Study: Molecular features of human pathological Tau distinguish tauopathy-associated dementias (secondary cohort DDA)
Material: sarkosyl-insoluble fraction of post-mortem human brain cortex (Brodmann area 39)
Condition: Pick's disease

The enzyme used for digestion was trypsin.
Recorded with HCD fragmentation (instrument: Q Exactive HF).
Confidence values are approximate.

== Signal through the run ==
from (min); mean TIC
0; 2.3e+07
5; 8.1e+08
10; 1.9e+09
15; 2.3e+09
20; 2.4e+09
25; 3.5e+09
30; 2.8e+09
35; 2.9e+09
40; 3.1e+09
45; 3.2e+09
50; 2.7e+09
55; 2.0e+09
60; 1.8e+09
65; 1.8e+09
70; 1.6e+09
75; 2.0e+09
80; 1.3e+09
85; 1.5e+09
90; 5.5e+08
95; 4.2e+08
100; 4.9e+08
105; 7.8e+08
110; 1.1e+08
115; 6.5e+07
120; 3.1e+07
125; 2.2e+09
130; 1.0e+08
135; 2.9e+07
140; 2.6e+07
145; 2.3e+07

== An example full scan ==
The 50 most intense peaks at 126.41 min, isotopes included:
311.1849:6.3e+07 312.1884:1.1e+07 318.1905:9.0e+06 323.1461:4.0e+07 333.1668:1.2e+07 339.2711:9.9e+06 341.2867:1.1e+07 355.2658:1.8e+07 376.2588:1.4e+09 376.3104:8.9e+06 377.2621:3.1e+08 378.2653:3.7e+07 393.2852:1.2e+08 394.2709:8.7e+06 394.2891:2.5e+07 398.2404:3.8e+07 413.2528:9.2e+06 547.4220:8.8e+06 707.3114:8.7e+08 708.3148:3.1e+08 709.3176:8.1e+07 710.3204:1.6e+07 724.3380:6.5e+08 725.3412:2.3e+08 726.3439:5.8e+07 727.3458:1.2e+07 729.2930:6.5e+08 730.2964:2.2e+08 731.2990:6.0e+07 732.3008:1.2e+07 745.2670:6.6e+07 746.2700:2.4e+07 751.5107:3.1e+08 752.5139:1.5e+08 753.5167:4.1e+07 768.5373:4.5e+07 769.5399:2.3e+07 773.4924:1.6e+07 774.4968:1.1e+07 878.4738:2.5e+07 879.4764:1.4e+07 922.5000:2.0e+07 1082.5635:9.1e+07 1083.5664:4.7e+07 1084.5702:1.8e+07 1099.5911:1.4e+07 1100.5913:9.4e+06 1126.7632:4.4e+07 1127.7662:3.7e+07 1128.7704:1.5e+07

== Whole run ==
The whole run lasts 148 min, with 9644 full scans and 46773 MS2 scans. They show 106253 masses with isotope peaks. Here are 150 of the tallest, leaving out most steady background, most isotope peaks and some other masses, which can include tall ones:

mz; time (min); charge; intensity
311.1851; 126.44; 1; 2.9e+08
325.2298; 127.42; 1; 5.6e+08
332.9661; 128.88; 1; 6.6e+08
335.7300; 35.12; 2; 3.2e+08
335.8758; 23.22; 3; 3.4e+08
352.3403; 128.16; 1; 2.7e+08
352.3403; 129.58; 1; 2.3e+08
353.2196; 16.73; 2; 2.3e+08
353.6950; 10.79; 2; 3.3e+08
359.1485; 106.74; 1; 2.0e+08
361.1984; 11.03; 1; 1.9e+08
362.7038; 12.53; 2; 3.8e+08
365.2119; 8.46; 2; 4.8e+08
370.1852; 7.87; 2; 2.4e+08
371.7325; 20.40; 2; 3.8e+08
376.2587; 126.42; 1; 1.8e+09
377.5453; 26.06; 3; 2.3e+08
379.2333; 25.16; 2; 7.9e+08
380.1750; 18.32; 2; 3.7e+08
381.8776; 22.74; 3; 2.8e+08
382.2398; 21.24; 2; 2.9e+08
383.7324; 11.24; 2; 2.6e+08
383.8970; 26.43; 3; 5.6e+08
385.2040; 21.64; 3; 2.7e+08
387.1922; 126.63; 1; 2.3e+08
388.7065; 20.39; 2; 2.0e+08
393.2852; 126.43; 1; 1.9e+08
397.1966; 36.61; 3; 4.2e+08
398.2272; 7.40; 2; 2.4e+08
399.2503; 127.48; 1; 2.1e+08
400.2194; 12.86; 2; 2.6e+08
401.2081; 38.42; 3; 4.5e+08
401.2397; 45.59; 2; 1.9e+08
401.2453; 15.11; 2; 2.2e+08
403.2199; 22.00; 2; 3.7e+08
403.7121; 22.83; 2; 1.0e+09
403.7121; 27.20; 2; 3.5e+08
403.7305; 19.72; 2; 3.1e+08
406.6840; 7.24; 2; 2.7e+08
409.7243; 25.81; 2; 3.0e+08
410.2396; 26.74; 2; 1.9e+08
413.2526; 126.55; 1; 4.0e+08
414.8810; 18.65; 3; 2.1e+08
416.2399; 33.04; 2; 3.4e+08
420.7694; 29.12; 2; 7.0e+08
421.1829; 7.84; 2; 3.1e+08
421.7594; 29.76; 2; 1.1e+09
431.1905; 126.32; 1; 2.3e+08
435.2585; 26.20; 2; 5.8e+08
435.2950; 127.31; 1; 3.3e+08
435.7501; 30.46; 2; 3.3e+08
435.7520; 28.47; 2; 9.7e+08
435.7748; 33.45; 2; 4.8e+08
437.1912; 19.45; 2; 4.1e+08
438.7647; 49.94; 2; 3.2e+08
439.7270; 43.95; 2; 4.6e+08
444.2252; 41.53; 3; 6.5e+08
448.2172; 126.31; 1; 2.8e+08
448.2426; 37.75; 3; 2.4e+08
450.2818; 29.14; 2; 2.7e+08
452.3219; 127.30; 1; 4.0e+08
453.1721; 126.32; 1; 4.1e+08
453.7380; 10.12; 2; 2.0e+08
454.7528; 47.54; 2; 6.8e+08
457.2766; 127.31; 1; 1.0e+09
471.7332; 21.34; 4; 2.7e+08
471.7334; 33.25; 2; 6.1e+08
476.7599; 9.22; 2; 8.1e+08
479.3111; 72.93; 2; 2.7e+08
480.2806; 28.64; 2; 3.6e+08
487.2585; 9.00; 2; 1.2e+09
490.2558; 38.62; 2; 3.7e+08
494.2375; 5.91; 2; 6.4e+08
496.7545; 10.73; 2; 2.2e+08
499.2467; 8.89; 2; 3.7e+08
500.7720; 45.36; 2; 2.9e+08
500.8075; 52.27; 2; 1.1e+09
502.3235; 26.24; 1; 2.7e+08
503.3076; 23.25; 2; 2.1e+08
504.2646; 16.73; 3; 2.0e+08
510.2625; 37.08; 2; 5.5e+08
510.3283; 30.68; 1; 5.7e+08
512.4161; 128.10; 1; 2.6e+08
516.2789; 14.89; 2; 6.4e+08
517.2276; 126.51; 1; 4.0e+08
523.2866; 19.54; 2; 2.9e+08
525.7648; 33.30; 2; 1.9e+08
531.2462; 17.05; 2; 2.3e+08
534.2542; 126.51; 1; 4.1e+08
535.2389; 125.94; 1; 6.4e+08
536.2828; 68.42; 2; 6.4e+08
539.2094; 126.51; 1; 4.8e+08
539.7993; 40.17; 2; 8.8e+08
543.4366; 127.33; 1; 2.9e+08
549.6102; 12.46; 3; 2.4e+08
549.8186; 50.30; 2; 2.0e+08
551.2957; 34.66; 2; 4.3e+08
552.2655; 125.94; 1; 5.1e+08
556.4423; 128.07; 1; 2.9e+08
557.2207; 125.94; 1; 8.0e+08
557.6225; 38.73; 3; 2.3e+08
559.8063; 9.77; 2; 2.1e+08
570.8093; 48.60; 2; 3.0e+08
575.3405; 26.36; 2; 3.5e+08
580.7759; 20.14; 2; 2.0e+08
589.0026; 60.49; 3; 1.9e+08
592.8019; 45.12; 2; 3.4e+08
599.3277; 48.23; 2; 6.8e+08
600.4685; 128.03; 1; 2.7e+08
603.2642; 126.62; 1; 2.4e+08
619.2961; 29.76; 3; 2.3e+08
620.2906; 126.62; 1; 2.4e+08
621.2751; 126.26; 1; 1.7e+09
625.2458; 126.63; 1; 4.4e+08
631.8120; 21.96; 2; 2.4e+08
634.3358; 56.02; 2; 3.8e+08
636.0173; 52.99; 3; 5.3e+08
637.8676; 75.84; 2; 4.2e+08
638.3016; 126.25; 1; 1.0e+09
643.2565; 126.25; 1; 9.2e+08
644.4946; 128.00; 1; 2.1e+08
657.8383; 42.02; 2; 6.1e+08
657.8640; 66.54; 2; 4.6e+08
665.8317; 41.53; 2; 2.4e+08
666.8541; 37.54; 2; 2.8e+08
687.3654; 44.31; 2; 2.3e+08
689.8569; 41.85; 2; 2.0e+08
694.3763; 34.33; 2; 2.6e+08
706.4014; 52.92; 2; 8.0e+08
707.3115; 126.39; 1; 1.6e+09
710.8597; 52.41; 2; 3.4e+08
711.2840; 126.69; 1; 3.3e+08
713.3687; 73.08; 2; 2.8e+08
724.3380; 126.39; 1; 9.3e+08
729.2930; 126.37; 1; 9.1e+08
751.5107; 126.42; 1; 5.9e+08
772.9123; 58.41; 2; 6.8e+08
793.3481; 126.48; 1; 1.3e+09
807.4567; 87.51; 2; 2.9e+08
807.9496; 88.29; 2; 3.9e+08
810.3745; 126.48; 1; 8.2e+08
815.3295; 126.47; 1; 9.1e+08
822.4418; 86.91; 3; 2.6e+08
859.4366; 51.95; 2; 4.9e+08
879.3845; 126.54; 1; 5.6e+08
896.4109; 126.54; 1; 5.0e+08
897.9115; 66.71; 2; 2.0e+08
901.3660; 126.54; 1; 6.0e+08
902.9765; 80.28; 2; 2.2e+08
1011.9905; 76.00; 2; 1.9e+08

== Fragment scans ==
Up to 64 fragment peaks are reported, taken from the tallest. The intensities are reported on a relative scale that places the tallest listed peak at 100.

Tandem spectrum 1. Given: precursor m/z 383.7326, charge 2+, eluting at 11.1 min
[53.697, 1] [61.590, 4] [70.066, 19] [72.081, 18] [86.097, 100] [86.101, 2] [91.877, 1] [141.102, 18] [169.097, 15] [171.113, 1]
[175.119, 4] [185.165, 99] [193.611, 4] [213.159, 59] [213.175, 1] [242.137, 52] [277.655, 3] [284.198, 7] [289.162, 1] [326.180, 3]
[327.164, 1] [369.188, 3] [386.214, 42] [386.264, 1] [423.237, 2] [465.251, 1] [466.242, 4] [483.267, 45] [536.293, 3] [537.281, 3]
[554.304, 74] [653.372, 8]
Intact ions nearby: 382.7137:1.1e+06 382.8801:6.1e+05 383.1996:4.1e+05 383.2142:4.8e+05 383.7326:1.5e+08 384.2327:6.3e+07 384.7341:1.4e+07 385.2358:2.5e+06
Fragment ions: 175.119: y1+ +R | 289.162: y3+ +GG | 386.214: y4+ +P | 193.611: y4++ | 483.267: y5+ +P | 242.137: y5++ | 554.304: y6+ +A | 277.655: y6++ | 653.372: y7+ +V | 213.159: b2+ +IV | 284.198: b3+ +A | 369.188: y4-NH3+ | 466.242: y5-NH3+ | 537.281: y6-NH3+ | 185.165: a2+ | 141.102: int. AP-CO | 169.097: int. AP | 171.113: int. VA | 70.066: immonium P | 72.081: immonium V | 86.097: immonium L/I
Sequences that fit: {"IVAPPGGR": 0.99}
Protein: Dihydropyrimidinase-related protein 2 (DPYSL2, Q16555) (or a close relative)

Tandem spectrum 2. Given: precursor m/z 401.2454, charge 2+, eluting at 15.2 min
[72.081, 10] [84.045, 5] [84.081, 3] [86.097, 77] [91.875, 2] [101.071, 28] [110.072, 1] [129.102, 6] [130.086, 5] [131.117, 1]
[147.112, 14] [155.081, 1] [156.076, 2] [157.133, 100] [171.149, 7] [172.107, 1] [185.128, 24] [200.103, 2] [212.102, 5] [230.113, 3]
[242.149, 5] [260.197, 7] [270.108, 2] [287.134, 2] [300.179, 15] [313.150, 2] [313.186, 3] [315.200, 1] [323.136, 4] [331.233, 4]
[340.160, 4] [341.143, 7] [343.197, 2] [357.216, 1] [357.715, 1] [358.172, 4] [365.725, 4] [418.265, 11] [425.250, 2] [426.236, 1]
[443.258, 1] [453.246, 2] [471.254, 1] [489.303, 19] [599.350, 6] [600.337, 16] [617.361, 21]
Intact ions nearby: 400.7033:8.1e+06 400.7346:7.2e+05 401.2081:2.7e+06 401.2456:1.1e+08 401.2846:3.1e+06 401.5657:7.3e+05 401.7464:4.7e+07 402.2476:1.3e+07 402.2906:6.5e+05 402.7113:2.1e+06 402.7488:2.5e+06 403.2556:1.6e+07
Fragment ions: 147.112: y1+ +K | 260.197: y2+ +L | 331.233: y3+ +A | 418.265: y4+ +S | 489.303: y5+ +A | 617.361: y6+ +Q | 365.725: y7++ +L | 185.128: b2+ +AL | 313.186: b3+ +Q | 471.254: b5+ +AS | 129.102: y1-H2O+ | 130.086: y1-NH3+ | 599.350: y6-H2O+ | 600.337: y6-NH3+ | 300.179: y6-H2O++ | 357.216: y7-NH3++ | 453.246: b5-H2O+ | 157.133: a2+ | 443.258: a5+ | 172.107: int. QA-CO | 200.103: int. QA | 212.102: int. ASA-H2O | 230.113: int. ASA | 242.149: int. LQ | 287.134: int. QAS | 343.197: int. ASAL | 358.172: int. QASA | 84.045: immonium Q-NH3 | 84.081: immonium K-NH3 | 86.097: immonium L/I | 101.071: immonium Q
Sequences that fit: {"ALQASALK": 0.99}
Protein: Fructose-bisphosphate aldolase A (ALDOA, P04075)

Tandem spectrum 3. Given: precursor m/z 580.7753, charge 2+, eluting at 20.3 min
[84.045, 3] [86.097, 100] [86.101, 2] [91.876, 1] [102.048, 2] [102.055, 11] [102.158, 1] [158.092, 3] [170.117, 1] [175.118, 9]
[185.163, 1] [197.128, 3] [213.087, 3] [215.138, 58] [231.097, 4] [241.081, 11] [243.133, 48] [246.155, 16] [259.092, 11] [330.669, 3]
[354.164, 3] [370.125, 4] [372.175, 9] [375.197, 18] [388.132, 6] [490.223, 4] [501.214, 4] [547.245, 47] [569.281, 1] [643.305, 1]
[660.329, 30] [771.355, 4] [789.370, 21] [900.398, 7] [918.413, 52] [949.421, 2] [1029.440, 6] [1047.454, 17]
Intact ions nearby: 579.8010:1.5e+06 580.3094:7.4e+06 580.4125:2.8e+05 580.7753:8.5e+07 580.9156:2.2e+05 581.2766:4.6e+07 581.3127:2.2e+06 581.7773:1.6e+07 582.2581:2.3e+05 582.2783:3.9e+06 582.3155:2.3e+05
Fragment ions: 175.118: y1+ +R | 246.155: y2+ +A | 375.197: y3+ +E | 490.223: y4+ +D | 547.245: y5+ +G | 660.329: y6+ +L | 330.669: y6++ | 789.370: y7+ +E | 918.413: y8+ +E | 1047.454: y9+ +E | 243.133: b2+ +IE | 372.175: b3+ +E | 501.214: b4+ +E | 158.092: y1-NH3+ | 643.305: y6-NH3+ | 771.355: y7-H2O+ | 900.398: y8-H2O+ | 1029.440: y9-H2O+ | 354.164: b3-H2O+ | 215.138: a2+ | 231.097: int. EE-CO | 241.081: int. EE-H2O | 259.092: int. EE | 370.125: int. EEE-H2O | 388.132: int. EEE | 84.045: immonium E-H2O | 86.097: immonium L/I | 102.055: immonium E
Sequences that fit: {"IEEELGDEAR": 0.99}
Protein: Gamma-enolase (ENO2, P09104)

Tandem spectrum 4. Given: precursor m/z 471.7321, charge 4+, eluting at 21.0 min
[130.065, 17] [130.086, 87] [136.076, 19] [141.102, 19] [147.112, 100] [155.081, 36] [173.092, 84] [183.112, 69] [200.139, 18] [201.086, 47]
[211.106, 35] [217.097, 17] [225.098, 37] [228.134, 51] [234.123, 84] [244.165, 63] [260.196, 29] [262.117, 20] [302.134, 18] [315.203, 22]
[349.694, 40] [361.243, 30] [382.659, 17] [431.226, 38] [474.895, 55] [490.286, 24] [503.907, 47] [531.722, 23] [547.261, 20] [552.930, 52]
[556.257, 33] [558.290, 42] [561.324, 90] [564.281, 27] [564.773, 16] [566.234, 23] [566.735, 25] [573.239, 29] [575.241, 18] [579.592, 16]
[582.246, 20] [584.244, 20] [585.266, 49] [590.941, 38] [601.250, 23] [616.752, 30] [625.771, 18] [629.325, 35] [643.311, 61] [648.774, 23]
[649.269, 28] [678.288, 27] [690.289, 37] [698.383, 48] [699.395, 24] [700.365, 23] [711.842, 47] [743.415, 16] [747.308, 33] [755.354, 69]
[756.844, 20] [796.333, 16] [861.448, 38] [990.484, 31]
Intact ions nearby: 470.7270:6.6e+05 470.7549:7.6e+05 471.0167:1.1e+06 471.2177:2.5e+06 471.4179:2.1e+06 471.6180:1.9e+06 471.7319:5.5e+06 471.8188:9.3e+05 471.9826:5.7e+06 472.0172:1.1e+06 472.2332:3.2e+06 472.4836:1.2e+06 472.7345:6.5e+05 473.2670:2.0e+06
Fragment ions: 147.112: y1+ +K | 260.196: y2+ +I | 361.243: y3+ +T | 490.286: y4+ +E | 561.324: y5+ +A | 698.383: y6+ +H | 349.694: y6++ | 861.448: y7+ +Y | 431.226: y7++ | 990.484: y8+ +E | 564.281: y9++ +H | 643.311: y11++ +GT | 711.842: y12++ +H | 474.895: y12+++ | 755.354: y13++ +S | 503.907: y13+++ | 552.930: y14+++ +F | 590.941: y15+++ +N | 228.134: b2+ +LN | 130.086: y1-NH3+ | 211.106: b2-NH3+ | 200.139: a2+ | 173.092: int. AE-CO | 201.086: int. AE | 225.098: int. SH | 234.123: int. NF-CO | 262.117: int. NF | 302.134: int. AET | 136.076: immonium Y
Sequences that fit: {"LNFSHGTHEYHAETIK": 0.99}
Protein: Pyruvate kinase PKM (PKM, P14618)

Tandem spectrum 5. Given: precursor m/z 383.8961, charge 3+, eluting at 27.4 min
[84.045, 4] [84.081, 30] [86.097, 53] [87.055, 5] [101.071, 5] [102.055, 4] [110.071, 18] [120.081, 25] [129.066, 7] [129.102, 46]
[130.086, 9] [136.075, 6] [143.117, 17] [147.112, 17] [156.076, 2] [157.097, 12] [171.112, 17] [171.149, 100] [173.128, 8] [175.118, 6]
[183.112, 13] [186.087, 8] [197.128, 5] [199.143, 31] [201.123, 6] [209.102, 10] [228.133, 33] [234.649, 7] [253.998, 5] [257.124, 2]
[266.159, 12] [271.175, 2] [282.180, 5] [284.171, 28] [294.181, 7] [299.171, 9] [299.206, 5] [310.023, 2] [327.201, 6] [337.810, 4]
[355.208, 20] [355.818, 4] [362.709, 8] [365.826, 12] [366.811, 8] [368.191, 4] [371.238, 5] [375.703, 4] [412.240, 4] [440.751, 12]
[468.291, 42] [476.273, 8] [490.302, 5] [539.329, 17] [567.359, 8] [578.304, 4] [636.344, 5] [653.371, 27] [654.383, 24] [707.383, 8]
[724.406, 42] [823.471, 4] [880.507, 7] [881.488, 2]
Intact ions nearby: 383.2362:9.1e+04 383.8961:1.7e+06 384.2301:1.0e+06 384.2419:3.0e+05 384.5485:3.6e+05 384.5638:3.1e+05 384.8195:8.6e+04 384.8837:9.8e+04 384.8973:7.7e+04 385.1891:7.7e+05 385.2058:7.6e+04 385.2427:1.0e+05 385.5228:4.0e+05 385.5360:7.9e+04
Fragment ions: 147.112: y1+ +K | 284.171: y2+ +H | 355.208: y3+ +A | 468.291: y4+ +L | 234.649: y4++ | 539.329: y5+ +A | 653.371: y6+ +N | 724.406: y7+ +A | 362.709: y7++ | 823.471: y8+ +V | 412.240: y8++ | 440.751: y9++ +G | 476.273: y10++ +A | 199.143: b2+ +VV | 327.201: b4+ +AG | 129.102: y1-H2O+ | 130.086: y1-NH3+ | 266.159: y2-H2O+ | 636.344: y6-NH3+ | 707.383: y7-NH3+ | 171.149: a2+ | 299.206: a4+ | 101.071: int. AG-CO | 129.066: int. AG | 143.117: int. VA-CO | 157.097: int. GV | 171.112: int. VA | 186.087: int. AN | 209.102: int. AH | 228.133: int. VAG | 257.124: int. ANA | 299.171: int. NAL | 84.081: immonium K-NH3 | 86.097: immonium L/I | 87.055: immonium N | 110.071: immonium H
Sequences that fit: {"VVAGVANALAHK": 0.99}
Protein: Hemoglobin subunit beta (HBB, P68871) (or a close relative)

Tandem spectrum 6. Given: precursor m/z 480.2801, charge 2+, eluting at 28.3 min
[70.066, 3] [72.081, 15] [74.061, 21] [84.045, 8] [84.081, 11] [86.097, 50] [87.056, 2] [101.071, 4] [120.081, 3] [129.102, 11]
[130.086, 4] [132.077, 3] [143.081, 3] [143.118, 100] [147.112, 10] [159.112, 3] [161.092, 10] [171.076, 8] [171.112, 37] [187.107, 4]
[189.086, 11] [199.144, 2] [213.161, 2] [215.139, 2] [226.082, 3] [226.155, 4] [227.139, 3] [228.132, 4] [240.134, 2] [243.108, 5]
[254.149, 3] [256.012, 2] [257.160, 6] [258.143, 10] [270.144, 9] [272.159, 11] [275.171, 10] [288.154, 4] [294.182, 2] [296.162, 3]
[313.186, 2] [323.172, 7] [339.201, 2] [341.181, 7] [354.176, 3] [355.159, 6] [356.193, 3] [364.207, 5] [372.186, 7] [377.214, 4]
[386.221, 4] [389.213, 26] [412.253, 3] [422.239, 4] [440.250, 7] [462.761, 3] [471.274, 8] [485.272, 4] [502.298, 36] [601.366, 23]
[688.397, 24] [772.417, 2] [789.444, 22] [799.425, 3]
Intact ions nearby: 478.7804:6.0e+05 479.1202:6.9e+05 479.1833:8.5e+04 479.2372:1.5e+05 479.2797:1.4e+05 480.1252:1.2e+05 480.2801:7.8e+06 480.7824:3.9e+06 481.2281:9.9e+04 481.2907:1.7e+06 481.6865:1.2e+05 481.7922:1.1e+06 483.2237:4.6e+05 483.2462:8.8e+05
Fragment ions: 147.112: y1+ +K | 275.171: y2+ +Q | 389.213: y3+ +N | 502.298: y4+ +I | 601.366: y5+ +V | 688.397: y6+ +S | 789.444: y7+ +T | 171.112: b2+ +GL | 272.159: b3+ +T | 129.102: y1-H2O+ | 130.086: y1-NH3+ | 257.160: y2-H2O+ | 258.143: y2-NH3+ | 372.186: y3-NH3+ | 485.272: y4-NH3+ | 772.417: y7-NH3+ | 386.221: y7-H2O++ | 254.149: b3-H2O+ | 341.181: b4-H2O+ | 440.250: b5-H2O+ | 143.118: a2+ | 471.274: p-H2O++ | 159.112: int. SV-CO | 161.092: int. TS-CO | 171.076: int. TS-H2O | 187.107: int. SV | 189.086: int. TS | 213.161: int. VI | 215.139: int. LT | 228.132: int. IN | 243.108: int. NQ | 270.144: int. TSV-H2O | 288.154: int. TSV | 356.193: int. INQ | 72.081: immonium V | 74.061: immonium T | 84.045: immonium Q-NH3 | 84.081: immonium K-NH3 | 86.097: immonium L/I | 87.056: immonium N | 101.071: immonium Q
Sequences that fit: {"GLTSVINQK": 0.99}
Protein: L-lactate dehydrogenase B chain (LDHB, P07195)

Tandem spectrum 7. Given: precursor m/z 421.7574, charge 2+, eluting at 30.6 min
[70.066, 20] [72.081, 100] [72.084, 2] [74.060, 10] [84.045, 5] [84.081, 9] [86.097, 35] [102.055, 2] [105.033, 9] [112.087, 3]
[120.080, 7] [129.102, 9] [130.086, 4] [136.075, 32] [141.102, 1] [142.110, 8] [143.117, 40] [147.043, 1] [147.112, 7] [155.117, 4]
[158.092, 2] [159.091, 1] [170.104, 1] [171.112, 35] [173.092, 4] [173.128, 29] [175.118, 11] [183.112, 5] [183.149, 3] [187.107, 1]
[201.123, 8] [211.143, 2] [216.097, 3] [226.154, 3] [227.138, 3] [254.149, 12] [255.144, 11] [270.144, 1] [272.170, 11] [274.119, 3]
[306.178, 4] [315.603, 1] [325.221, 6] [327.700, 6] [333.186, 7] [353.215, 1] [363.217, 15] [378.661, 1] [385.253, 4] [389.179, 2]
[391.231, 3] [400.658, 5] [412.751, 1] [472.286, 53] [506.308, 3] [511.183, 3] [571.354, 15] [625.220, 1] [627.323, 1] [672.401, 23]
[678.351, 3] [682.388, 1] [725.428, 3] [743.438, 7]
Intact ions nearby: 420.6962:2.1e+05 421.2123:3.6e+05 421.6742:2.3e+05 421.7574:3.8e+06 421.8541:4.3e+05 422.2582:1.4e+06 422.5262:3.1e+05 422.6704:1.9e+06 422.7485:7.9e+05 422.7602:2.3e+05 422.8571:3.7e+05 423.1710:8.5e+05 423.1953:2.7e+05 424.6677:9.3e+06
Fragment ions: 175.118: y1+ +R | 272.170: y2+ +P | 385.253: y3+ +L | 472.286: y4+ +S | 672.401: y6+ +TV | 743.438: y7+ +A | 171.112: b2+ +VA | 158.092: y1-NH3+ | 255.144: y2-NH3+ | 327.700: y6-H2O++ | 725.428: y7-H2O+ | 363.217: y7-H2O++ | 254.149: b3-H2O+ | 353.215: b4-H2O+ | 143.117: a2+ | 412.751: p-H2O++ | 173.092: int. AT | 173.128: int. TV-CO | 183.112: int. TV-H2O | 183.149: int. LP-CO | 187.107: int. VS | 201.123: int. TV | 211.143: int. LP | 70.066: immonium P | 72.081: immonium V | 74.060: immonium T | 86.097: immonium L/I | 112.087: immonium R-NH3
Sequences that fit: {"VATVSLPR": 0.99}
Protein: Trypsin (P00761, Sus scrofa), a common contaminant

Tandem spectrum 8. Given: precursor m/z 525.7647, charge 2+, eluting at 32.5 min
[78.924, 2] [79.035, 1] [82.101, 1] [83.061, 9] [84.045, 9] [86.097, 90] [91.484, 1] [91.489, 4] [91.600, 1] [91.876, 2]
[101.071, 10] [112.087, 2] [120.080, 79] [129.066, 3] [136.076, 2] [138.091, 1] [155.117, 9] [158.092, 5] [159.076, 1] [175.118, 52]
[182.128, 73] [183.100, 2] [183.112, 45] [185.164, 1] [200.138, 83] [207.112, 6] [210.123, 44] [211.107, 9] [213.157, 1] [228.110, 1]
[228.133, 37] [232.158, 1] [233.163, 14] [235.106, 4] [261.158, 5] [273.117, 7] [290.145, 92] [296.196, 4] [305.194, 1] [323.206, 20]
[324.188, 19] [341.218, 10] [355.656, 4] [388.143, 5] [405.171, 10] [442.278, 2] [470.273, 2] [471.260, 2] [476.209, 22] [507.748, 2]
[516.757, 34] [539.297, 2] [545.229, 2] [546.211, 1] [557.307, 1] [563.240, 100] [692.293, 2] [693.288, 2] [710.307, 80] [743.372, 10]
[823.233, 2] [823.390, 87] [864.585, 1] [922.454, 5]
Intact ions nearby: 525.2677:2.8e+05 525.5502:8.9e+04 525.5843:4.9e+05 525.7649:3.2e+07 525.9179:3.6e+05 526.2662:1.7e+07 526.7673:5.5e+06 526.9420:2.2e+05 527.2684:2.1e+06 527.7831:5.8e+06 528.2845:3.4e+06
Fragment ions: 175.118: y1+ +R | 290.145: y2+ +D | 405.171: y3+ +D | 476.209: y4+ +A | 563.240: y5+ +S | 710.307: y6+ +F | 355.656: y6++ | 823.390: y7+ +L | 922.454: y8+ +V | 228.133: b2+ +QV | 341.218: b3+ +L | 158.092: y1-NH3+ | 273.117: y2-NH3+ | 388.143: y3-NH3+ | 545.229: y5-H2O+ | 546.211: y5-NH3+ | 692.293: y6-H2O+ | 210.123: b2-H2O+ | 211.107: b2-NH3+ | 323.206: b3-H2O+ | 324.188: b3-NH3+ | 470.273: b4-H2O+ | 471.260: b4-NH3+ | 557.307: b5-H2O+ | 743.372: b7-H2O+ | 101.071: a1+ | 200.138: a2+ | 516.757: p-H2O++ | 159.076: int. SA | 185.164: int. VL-CO | 207.112: int. FS-CO | 213.157: int. VL | 233.163: int. LF-CO | 235.106: int. FS | 261.158: int. LF | 84.045: immonium Q-NH3 | 86.097: immonium L/I | 112.087: immonium R-NH3 | 120.080: immonium F
Sequences that fit: {"QVLFSADDR": 0.99}
Protein: Fructose-bisphosphate aldolase C (ALDOC, P09972)

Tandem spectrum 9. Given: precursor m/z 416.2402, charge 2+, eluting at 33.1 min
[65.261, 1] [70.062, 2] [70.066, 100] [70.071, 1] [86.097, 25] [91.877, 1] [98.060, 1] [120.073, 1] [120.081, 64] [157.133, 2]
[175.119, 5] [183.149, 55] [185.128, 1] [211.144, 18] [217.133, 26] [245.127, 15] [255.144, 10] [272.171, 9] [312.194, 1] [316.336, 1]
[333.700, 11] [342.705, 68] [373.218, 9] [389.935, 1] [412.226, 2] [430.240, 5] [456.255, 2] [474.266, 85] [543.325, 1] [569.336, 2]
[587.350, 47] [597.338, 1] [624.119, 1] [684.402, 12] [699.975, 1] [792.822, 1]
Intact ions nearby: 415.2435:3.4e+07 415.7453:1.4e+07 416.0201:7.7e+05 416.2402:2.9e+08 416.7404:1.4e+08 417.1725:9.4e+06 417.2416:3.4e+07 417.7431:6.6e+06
Fragment ions: 175.119: y1+ +R | 272.171: y2+ +P | 373.218: y3+ +T | 474.266: y4+ +T | 587.350: y5+ +I | 684.402: y6+ +P | 342.705: y6++ | 245.127: b2+ +FP | 255.144: y2-NH3+ | 456.255: y4-H2O+ | 569.336: y5-H2O+ | 333.700: y6-H2O++ | 217.133: a2+ | 183.149: int. PI-CO | 211.144: int. PI | 312.194: int. PIT | 70.066: immonium P | 86.097: immonium L/I | 120.081: immonium F
Sequences that fit: {"FPITTPR": 0.99}
Protein: Hyaluronan and proteoglycan link protein 2 (HAPLN2, Q9GZV7)

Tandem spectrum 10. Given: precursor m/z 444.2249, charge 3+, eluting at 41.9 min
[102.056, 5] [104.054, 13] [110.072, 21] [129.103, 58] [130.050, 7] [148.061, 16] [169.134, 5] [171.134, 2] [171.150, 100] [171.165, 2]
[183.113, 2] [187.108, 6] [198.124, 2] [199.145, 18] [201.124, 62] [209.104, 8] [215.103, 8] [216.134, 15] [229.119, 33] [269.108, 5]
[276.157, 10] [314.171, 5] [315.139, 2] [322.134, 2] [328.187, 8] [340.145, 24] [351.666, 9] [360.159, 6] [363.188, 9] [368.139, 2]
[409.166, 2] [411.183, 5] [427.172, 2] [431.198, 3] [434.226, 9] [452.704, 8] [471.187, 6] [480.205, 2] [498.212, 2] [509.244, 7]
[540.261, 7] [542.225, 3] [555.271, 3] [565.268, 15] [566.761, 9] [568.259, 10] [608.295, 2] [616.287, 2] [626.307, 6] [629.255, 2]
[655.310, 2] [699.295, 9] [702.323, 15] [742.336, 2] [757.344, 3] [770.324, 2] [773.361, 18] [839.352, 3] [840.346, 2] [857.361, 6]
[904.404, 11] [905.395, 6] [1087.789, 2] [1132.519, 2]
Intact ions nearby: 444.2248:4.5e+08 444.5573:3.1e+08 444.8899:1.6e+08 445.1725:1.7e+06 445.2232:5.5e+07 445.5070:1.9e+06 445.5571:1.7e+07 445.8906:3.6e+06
Fragment ions: 148.061: y1+ +E | 276.157: y2+ +K | 363.188: y3+ +S | 434.226: y4+ +A | 565.268: y5+ +M | 702.323: y6+ +H | 351.666: y6++ | 773.361: y7+ +A | 904.404: y8+ +M | 452.704: y8++ | 509.244: y9++ +L | 1132.519: y10+ +D | 566.761: y10++ | 616.287: y11++ +V | 199.145: b2+ +VV | 314.171: b3+ +D | 130.050: y1-H2O+ | 209.104: y4-NH3++ | 171.150: a2+ | 187.108: int. VD-CO | 198.124: int. SK-H2O | 201.124: int. DL-CO | 215.103: int. VD | 216.134: int. SK | 229.119: int. DL | 269.108: int. HM | 328.187: int. VDL | 340.145: int. MAH | 360.159: int. DLM | 411.183: int. AHMA | 431.198: int. DLMA | 471.187: int. MAHM | 102.056: immonium E | 104.054: immonium M | 110.072: immonium H
Sequences that fit: {"VVDLMAHMASKE": 0.90}
Protein: Glyceraldehyde-3-phosphate dehydrogenase (GAPDH, P04406)

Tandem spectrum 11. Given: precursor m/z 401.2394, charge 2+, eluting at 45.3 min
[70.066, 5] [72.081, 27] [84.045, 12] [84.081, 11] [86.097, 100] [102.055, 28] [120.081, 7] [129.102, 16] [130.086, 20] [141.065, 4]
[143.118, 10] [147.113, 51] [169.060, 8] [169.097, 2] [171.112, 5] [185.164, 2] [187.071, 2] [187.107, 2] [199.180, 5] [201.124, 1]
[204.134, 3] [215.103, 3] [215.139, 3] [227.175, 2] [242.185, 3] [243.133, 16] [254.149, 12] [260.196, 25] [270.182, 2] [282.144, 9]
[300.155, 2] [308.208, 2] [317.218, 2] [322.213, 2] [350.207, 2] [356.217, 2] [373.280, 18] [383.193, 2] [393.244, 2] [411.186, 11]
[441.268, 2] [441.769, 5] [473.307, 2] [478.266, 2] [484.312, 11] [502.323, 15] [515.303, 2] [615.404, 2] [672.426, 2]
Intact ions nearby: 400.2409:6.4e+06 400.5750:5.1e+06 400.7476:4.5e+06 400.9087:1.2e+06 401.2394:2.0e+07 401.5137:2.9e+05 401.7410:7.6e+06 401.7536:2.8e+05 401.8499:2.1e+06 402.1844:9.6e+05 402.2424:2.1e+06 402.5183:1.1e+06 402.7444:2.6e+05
Fragment ions: 147.113: y1+ +K | 260.196: y2+ +L | 373.280: y3+ +L | 502.323: y4+ +E | 615.404: y5+ +L | 308.208: y5++ | 672.426: y6+ +G | 187.071: b2+ +EG | 300.155: b3+ +L | 129.102: y1-H2O+ | 130.086: y1-NH3+ | 242.185: y2-H2O+ | 484.312: y4-H2O+ | 169.060: b2-H2O+ | 282.144: b3-H2O+ | 411.186: b4-H2O+ | 102.055: a1+ | 143.118: int. GL-CO | 171.112: int. GL | 199.180: int. LL-CO | 215.139: int. LE-CO | 227.175: int. LL | 243.133: int. LE | 356.217: int. LEL | 84.045: immonium E-H2O | 84.081: immonium K-NH3 | 86.097: immonium L/I
Sequences that fit: {"EGLELLK": 0.99}
Protein: Alpha-enolase (ENO1, P06733) (or a close relative)

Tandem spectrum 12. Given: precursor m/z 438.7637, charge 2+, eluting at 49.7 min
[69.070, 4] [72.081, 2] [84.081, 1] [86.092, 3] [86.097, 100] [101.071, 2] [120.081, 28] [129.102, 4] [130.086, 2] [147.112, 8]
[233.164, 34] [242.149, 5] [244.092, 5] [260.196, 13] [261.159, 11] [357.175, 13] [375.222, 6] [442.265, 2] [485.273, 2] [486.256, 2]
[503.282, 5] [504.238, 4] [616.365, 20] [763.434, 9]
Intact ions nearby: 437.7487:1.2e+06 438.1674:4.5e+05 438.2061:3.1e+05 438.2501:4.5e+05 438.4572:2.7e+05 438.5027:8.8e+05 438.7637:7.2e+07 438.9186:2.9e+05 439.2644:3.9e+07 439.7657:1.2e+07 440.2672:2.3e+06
Fragment ions: 147.112: y1+ +K | 260.196: y2+ +I | 375.222: y3+ +D | 503.282: y4+ +Q | 616.365: y5+ +L | 763.434: y6+ +F | 261.159: b2+ +IF | 129.102: y1-H2O+ | 130.086: y1-NH3+ | 486.256: y4-NH3+ | 485.273: b4-NH3+ | 233.164: a2+ | 242.149: int. LQ | 244.092: int. QD | 357.175: int. LQD | 84.081: immonium K-NH3 | 86.097: immonium L/I | 101.071: immonium Q | 120.081: immonium F
Sequences that fit: {"IFLQDIK": 0.99}
Protein: Ferritin heavy chain (FTH1, P02794)

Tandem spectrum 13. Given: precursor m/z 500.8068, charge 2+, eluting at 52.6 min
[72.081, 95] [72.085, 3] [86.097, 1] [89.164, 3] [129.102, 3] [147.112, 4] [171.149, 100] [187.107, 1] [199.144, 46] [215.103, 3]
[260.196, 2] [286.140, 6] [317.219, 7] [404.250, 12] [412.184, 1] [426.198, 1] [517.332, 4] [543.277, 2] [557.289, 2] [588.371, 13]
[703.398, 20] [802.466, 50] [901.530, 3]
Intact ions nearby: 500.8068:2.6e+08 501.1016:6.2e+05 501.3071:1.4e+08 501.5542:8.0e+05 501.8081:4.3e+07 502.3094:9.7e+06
Fragment ions: 147.112: y1+ +K | 260.196: y2+ +L | 317.219: y3+ +G | 404.250: y4+ +S | 517.332: y5+ +L | 588.371: y6+ +A | 703.398: y7+ +D | 802.466: y8+ +V | 901.530: y9+ +V | 199.144: b2+ +VV | 129.102: y1-H2O+ | 171.149: a2+ | 187.107: int. VD-CO | 215.103: int. VD | 286.140: int. VDA | 72.081: immonium V | 86.097: immonium L/I
Sequences that fit: {"VVVDALSGLK": 0.99}
Protein: Creatine kinase U-type, mitochondrial (CKMT1A, P12532)

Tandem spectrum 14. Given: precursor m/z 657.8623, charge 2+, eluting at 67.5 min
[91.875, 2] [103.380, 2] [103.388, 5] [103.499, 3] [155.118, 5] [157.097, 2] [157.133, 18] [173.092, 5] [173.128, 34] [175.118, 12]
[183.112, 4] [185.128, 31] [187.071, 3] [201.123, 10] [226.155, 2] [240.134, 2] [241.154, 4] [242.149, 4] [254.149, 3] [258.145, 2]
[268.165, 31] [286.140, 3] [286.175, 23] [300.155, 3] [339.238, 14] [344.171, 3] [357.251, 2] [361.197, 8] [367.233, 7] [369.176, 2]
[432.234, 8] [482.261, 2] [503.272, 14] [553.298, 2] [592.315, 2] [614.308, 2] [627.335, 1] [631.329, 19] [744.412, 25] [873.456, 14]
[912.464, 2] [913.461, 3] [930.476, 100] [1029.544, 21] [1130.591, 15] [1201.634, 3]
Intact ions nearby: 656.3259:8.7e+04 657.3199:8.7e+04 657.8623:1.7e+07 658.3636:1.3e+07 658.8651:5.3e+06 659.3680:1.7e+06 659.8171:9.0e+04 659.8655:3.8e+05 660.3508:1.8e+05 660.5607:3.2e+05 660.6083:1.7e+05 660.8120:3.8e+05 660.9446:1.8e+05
Fragment ions: 175.118: y1+ +R | 361.197: y2+ +W | 432.234: y3+ +A | 503.272: y4+ +A | 631.329: y5+ +Q | 744.412: y6+ +L | 873.456: y7+ +E | 930.476: y8+ +G | 1029.544: y9+ +V | 1130.591: y10+ +T | 1201.634: y11+ +A | 185.128: b2+ +LA | 286.175: b3+ +T | 344.171: y2-NH3+ | 614.308: y5-NH3+ | 912.464: y8-H2O+ | 592.315: y11-H2O++ | 268.165: b3-H2O+ | 367.233: b4-H2O+ | 553.298: b6-H2O+ | 157.133: a2+ | 157.097: int. VG | 173.092: int. AT | 173.128: int. TV-CO | 183.112: int. TV-H2O | 187.071: int. GE | 201.123: int. TV | 240.134: int. TVG-H2O | 242.149: int. LQ | 258.145: int. TVG | 286.140: int. VGE | 300.155: int. GEL
Sequences that fit: {"LATVGELQAAWR": 0.99}
Protein: Versican core protein (VCAN, P13611)

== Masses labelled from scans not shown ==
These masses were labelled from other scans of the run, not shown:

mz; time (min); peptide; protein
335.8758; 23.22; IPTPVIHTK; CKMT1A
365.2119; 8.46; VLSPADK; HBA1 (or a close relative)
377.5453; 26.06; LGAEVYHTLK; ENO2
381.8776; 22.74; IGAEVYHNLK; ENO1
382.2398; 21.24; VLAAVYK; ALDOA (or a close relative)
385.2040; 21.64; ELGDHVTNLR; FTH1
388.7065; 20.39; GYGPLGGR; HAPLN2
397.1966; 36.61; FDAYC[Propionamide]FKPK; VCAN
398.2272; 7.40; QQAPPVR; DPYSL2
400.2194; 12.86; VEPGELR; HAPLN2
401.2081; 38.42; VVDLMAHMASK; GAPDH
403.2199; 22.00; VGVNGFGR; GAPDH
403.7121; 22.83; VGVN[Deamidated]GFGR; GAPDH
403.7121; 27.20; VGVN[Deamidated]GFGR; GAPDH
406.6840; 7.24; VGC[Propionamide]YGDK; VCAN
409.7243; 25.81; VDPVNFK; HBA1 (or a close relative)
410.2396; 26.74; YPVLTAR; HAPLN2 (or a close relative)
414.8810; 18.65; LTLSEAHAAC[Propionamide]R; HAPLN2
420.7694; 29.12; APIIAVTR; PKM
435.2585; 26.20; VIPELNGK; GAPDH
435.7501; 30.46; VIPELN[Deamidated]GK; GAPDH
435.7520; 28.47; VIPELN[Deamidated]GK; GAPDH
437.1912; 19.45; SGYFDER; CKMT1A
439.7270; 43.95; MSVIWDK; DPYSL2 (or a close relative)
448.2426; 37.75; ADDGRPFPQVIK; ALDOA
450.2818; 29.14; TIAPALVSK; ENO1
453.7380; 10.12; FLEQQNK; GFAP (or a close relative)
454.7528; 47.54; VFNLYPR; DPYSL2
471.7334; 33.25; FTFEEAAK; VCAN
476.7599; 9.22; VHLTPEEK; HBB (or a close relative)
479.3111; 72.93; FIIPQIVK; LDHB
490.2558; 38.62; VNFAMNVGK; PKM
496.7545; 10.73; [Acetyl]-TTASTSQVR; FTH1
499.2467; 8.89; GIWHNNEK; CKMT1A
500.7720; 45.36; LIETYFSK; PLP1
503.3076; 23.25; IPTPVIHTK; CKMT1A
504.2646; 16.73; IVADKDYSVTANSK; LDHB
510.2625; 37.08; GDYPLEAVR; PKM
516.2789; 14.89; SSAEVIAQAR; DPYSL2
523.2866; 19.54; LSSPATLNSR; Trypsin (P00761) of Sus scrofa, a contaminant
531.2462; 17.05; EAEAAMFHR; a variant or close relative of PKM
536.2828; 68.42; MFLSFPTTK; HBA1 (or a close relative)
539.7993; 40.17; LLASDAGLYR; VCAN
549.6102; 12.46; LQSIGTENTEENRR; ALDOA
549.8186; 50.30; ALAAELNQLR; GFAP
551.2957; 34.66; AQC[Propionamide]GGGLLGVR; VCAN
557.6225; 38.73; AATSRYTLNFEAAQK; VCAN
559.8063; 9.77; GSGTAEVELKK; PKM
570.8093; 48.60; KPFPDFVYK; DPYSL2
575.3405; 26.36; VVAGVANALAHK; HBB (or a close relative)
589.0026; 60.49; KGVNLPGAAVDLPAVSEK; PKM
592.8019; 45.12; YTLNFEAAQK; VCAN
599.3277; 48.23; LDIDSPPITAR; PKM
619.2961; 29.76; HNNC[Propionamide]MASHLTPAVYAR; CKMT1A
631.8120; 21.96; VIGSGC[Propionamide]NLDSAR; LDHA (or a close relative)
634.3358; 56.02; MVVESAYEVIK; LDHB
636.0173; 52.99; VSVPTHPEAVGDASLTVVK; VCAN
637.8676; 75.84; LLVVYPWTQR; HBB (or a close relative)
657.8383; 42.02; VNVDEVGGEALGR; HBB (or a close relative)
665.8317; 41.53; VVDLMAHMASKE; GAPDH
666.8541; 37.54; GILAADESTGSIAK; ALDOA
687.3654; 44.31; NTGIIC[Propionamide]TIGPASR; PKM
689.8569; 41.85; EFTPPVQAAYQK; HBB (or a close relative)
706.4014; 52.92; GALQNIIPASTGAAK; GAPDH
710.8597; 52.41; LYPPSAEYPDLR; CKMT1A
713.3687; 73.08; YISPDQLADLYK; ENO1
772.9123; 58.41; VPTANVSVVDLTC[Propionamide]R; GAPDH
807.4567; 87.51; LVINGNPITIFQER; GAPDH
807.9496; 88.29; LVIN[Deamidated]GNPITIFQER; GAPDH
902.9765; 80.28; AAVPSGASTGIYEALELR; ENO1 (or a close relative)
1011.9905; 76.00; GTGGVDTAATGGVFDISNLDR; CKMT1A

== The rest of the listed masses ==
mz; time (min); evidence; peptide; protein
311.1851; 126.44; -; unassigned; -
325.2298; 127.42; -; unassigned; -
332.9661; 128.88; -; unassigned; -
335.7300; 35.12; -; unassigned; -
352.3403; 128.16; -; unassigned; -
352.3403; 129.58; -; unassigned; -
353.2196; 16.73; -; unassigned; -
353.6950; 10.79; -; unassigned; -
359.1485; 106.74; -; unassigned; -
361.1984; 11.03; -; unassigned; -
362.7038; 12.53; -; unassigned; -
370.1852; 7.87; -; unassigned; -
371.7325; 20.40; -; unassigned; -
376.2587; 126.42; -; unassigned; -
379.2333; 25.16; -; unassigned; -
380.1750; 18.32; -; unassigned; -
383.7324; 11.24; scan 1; IVAPPGGR; DPYSL2 (or a close relative)
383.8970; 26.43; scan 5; VVAGVANALAHK; HBB (or a close relative)
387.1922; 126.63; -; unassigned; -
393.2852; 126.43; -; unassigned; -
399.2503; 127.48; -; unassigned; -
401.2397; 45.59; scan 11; EGLELLK; ENO1 (or a close relative)
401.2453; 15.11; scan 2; ALQASALK; ALDOA
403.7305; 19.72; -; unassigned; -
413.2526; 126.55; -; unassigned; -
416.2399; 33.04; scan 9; FPITTPR; HAPLN2
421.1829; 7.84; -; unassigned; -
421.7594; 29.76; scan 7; VATVSLPR; Trypsin (P00761) of Sus scrofa, a contaminant
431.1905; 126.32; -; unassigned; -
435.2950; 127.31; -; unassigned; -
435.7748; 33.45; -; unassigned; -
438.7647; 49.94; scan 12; IFLQDIK; FTH1
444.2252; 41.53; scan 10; VVDLMAHMASKE; GAPDH
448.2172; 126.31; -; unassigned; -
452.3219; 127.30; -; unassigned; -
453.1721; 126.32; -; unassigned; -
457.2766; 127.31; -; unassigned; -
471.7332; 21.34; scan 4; LNFSHGTHEYHAETIK; PKM
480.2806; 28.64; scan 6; GLTSVINQK; LDHB
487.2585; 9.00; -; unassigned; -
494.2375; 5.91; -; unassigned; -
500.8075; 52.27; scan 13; VVVDALSGLK; CKMT1A
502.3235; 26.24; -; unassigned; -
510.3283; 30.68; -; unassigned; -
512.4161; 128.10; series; likely a PEG-type polymer or detergent, one of a series with steps of C2H4O; -
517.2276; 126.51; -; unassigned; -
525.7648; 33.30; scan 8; QVLFSADDR; ALDOC
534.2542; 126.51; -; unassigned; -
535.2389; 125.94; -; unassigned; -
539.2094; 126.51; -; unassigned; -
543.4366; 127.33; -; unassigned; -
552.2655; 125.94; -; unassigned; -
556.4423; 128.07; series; likely a PEG-type polymer or detergent, one of a series with steps of C2H4O; -
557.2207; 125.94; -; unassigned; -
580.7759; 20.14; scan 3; IEEELGDEAR; ENO2
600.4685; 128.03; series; likely a PEG-type polymer or detergent, one of a series with steps of C2H4O; -
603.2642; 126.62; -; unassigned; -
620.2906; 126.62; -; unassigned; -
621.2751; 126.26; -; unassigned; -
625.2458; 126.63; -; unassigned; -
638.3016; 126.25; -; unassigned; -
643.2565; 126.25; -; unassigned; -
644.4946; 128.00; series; likely a PEG-type polymer or detergent, one of a series with steps of C2H4O; -
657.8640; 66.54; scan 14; LATVGELQAAWR; VCAN
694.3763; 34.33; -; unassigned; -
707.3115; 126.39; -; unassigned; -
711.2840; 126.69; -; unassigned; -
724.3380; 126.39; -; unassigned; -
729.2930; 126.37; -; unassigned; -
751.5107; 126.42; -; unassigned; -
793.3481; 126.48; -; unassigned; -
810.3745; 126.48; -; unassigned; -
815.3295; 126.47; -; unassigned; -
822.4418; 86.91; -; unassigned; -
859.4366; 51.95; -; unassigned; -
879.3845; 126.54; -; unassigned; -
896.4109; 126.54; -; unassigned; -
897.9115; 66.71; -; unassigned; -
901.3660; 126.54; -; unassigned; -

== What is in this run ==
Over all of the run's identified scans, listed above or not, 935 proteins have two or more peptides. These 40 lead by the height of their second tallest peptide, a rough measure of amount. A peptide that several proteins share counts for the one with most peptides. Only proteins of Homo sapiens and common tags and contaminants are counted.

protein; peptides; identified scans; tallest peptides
Glyceraldehyde-3-phosphate dehydrogenase (GAPDH, P04406); 48; 474; 1.1e+09 1.0e+09 9.7e+08
Dihydropyrimidinase-related protein 2 (DPYSL2, Q16555); 40; 415; 8.4e+08 7.7e+08 6.8e+08
Hemoglobin subunit beta (HBB, P68871); 13; 130; 8.1e+08 7.2e+08 6.1e+08
Pyruvate kinase PKM (PKM, P14618); 56; 369; 7.0e+08 6.8e+08 5.5e+08
Versican core protein (VCAN, P13611); 40; 214; 8.8e+08 6.1e+08 5.3e+08
Hemoglobin subunit alpha (HBA1, P69905); 16; 133; 6.4e+08 5.8e+08 4.8e+08
Creatine kinase U-type, mitochondrial (CKMT1A, P12532); 32; 242; 1.1e+09 4.1e+08 3.7e+08
L-lactate dehydrogenase B chain (LDHB, P07195); 19; 133; 3.8e+08 3.6e+08 2.8e+08
Ferritin heavy chain (FTH1, P02794); 17; 91; 3.3e+08 3.2e+08 2.7e+08
Fructose-bisphosphate aldolase A (ALDOA, P04075); 40; 178; 3.4e+08 2.9e+08 2.8e+08
Trypsin (P00761, Sus scrofa), a common contaminant; 9; 44; 1.1e+09 2.9e+08 1.5e+08
Alpha-enolase (ENO1, P06733); 34; 279; 2.8e+08 2.8e+08 2.7e+08
Hyaluronan and proteoglycan link protein 2 (HAPLN2, Q9GZV7); 22; 95; 3.4e+08 2.6e+08 2.2e+08
Glial fibrillary acidic protein (GFAP, P14136); 48; 203; 2.0e+08 2.0e+08 1.8e+08
Gamma-enolase (ENO2, P09104); 24; 183; 2.3e+08 2.0e+08 8.1e+07
Malate dehydrogenase, cytoplasmic (MDH1, P40925); 21; 76; 1.7e+08 1.6e+08 1.2e+08
Phosphatidylethanolamine-binding protein 1 (PEBP1, P30086); 8; 35; 1.7e+08 1.6e+08 7.8e+07
Fructose-bisphosphate aldolase C (ALDOC, P09972); 29; 139; 1.9e+08 1.4e+08 1.4e+08
Myelin proteolipid protein (PLP1, P60201); 6; 35; 2.9e+08 1.3e+08 6.4e+07
Albumin (ALB, P02768); 43; 157; 1.7e+08 1.2e+08 1.1e+08
Actin, cytoplasmic 2 (ACTG1, P63261); 24; 101; 1.3e+08 1.2e+08 1.1e+08
Glutamine synthetase (GLUL, P15104); 22; 68; 1.8e+08 1.2e+08 9.5e+07
4-trimethylaminobutyraldehyde dehydrogenase (ALDH9A1, P49189); 33; 77; 1.3e+08 1.1e+08 7.6e+07
Alpha-synuclein (SNCA, P37840); 12; 58; 1.6e+08 1.1e+08 1.1e+08
Proteasome subunit alpha type-7 (PSMA7, O14818); 18; 51; 1.2e+08 1.1e+08 7.7e+07
Aldehyde dehydrogenase, mitochondrial (ALDH2, P05091); 29; 114; 1.5e+08 1.0e+08 8.8e+07
Myelin basic protein (MBP, P02686); 16; 62; 1.1e+08 1.0e+08 9.0e+07
Proteasome subunit alpha type-6 (PSMA6, P60900); 19; 54; 1.0e+08 1.0e+08 7.7e+07
Ferritin light chain (FTL, P02792); 11; 59; 1.8e+08 9.7e+07 8.0e+07
Proteasome subunit beta type-5 (PSMB5, P28074); 16; 55; 1.0e+08 9.5e+07 7.8e+07
Peroxiredoxin-1 (PRDX1, Q06830); 15; 52; 9.6e+07 9.2e+07 7.4e+07
Glutamate dehydrogenase 1, mitochondrial (GLUD1, P00367); 37; 162; 1.2e+08 9.1e+07 8.1e+07
Neurocan core protein (NCAN, O14594); 30; 59; 1.2e+08 8.8e+07 5.3e+07
Proteasome subunit alpha type-1 (PSMA1, P25786); 20; 62; 1.1e+08 8.4e+07 7.0e+07
Brain acid soluble protein 1 (BASP1, P80723); 19; 49; 9.7e+07 8.4e+07 7.8e+07
Immunoglobulin heavy constant mu (IGHM, P01871); 21; 106; 8.7e+07 8.2e+07 7.6e+07
Proteasome subunit beta type-1 (PSMB1, P20618); 13; 51; 9.3e+07 8.2e+07 7.9e+07
Proteasome subunit beta type-2 (PSMB2, P49721); 10; 50; 1.0e+08 7.5e+07 2.1e+07
Alpha-aminoadipic semialdehyde dehydrogenase (ALDH7A1, P49419); 33; 130; 7.4e+07 7.4e+07 7.3e+07
Triosephosphate isomerase (TPI1, P60174); 18; 64; 1.2e+08 7.4e+07 6.6e+07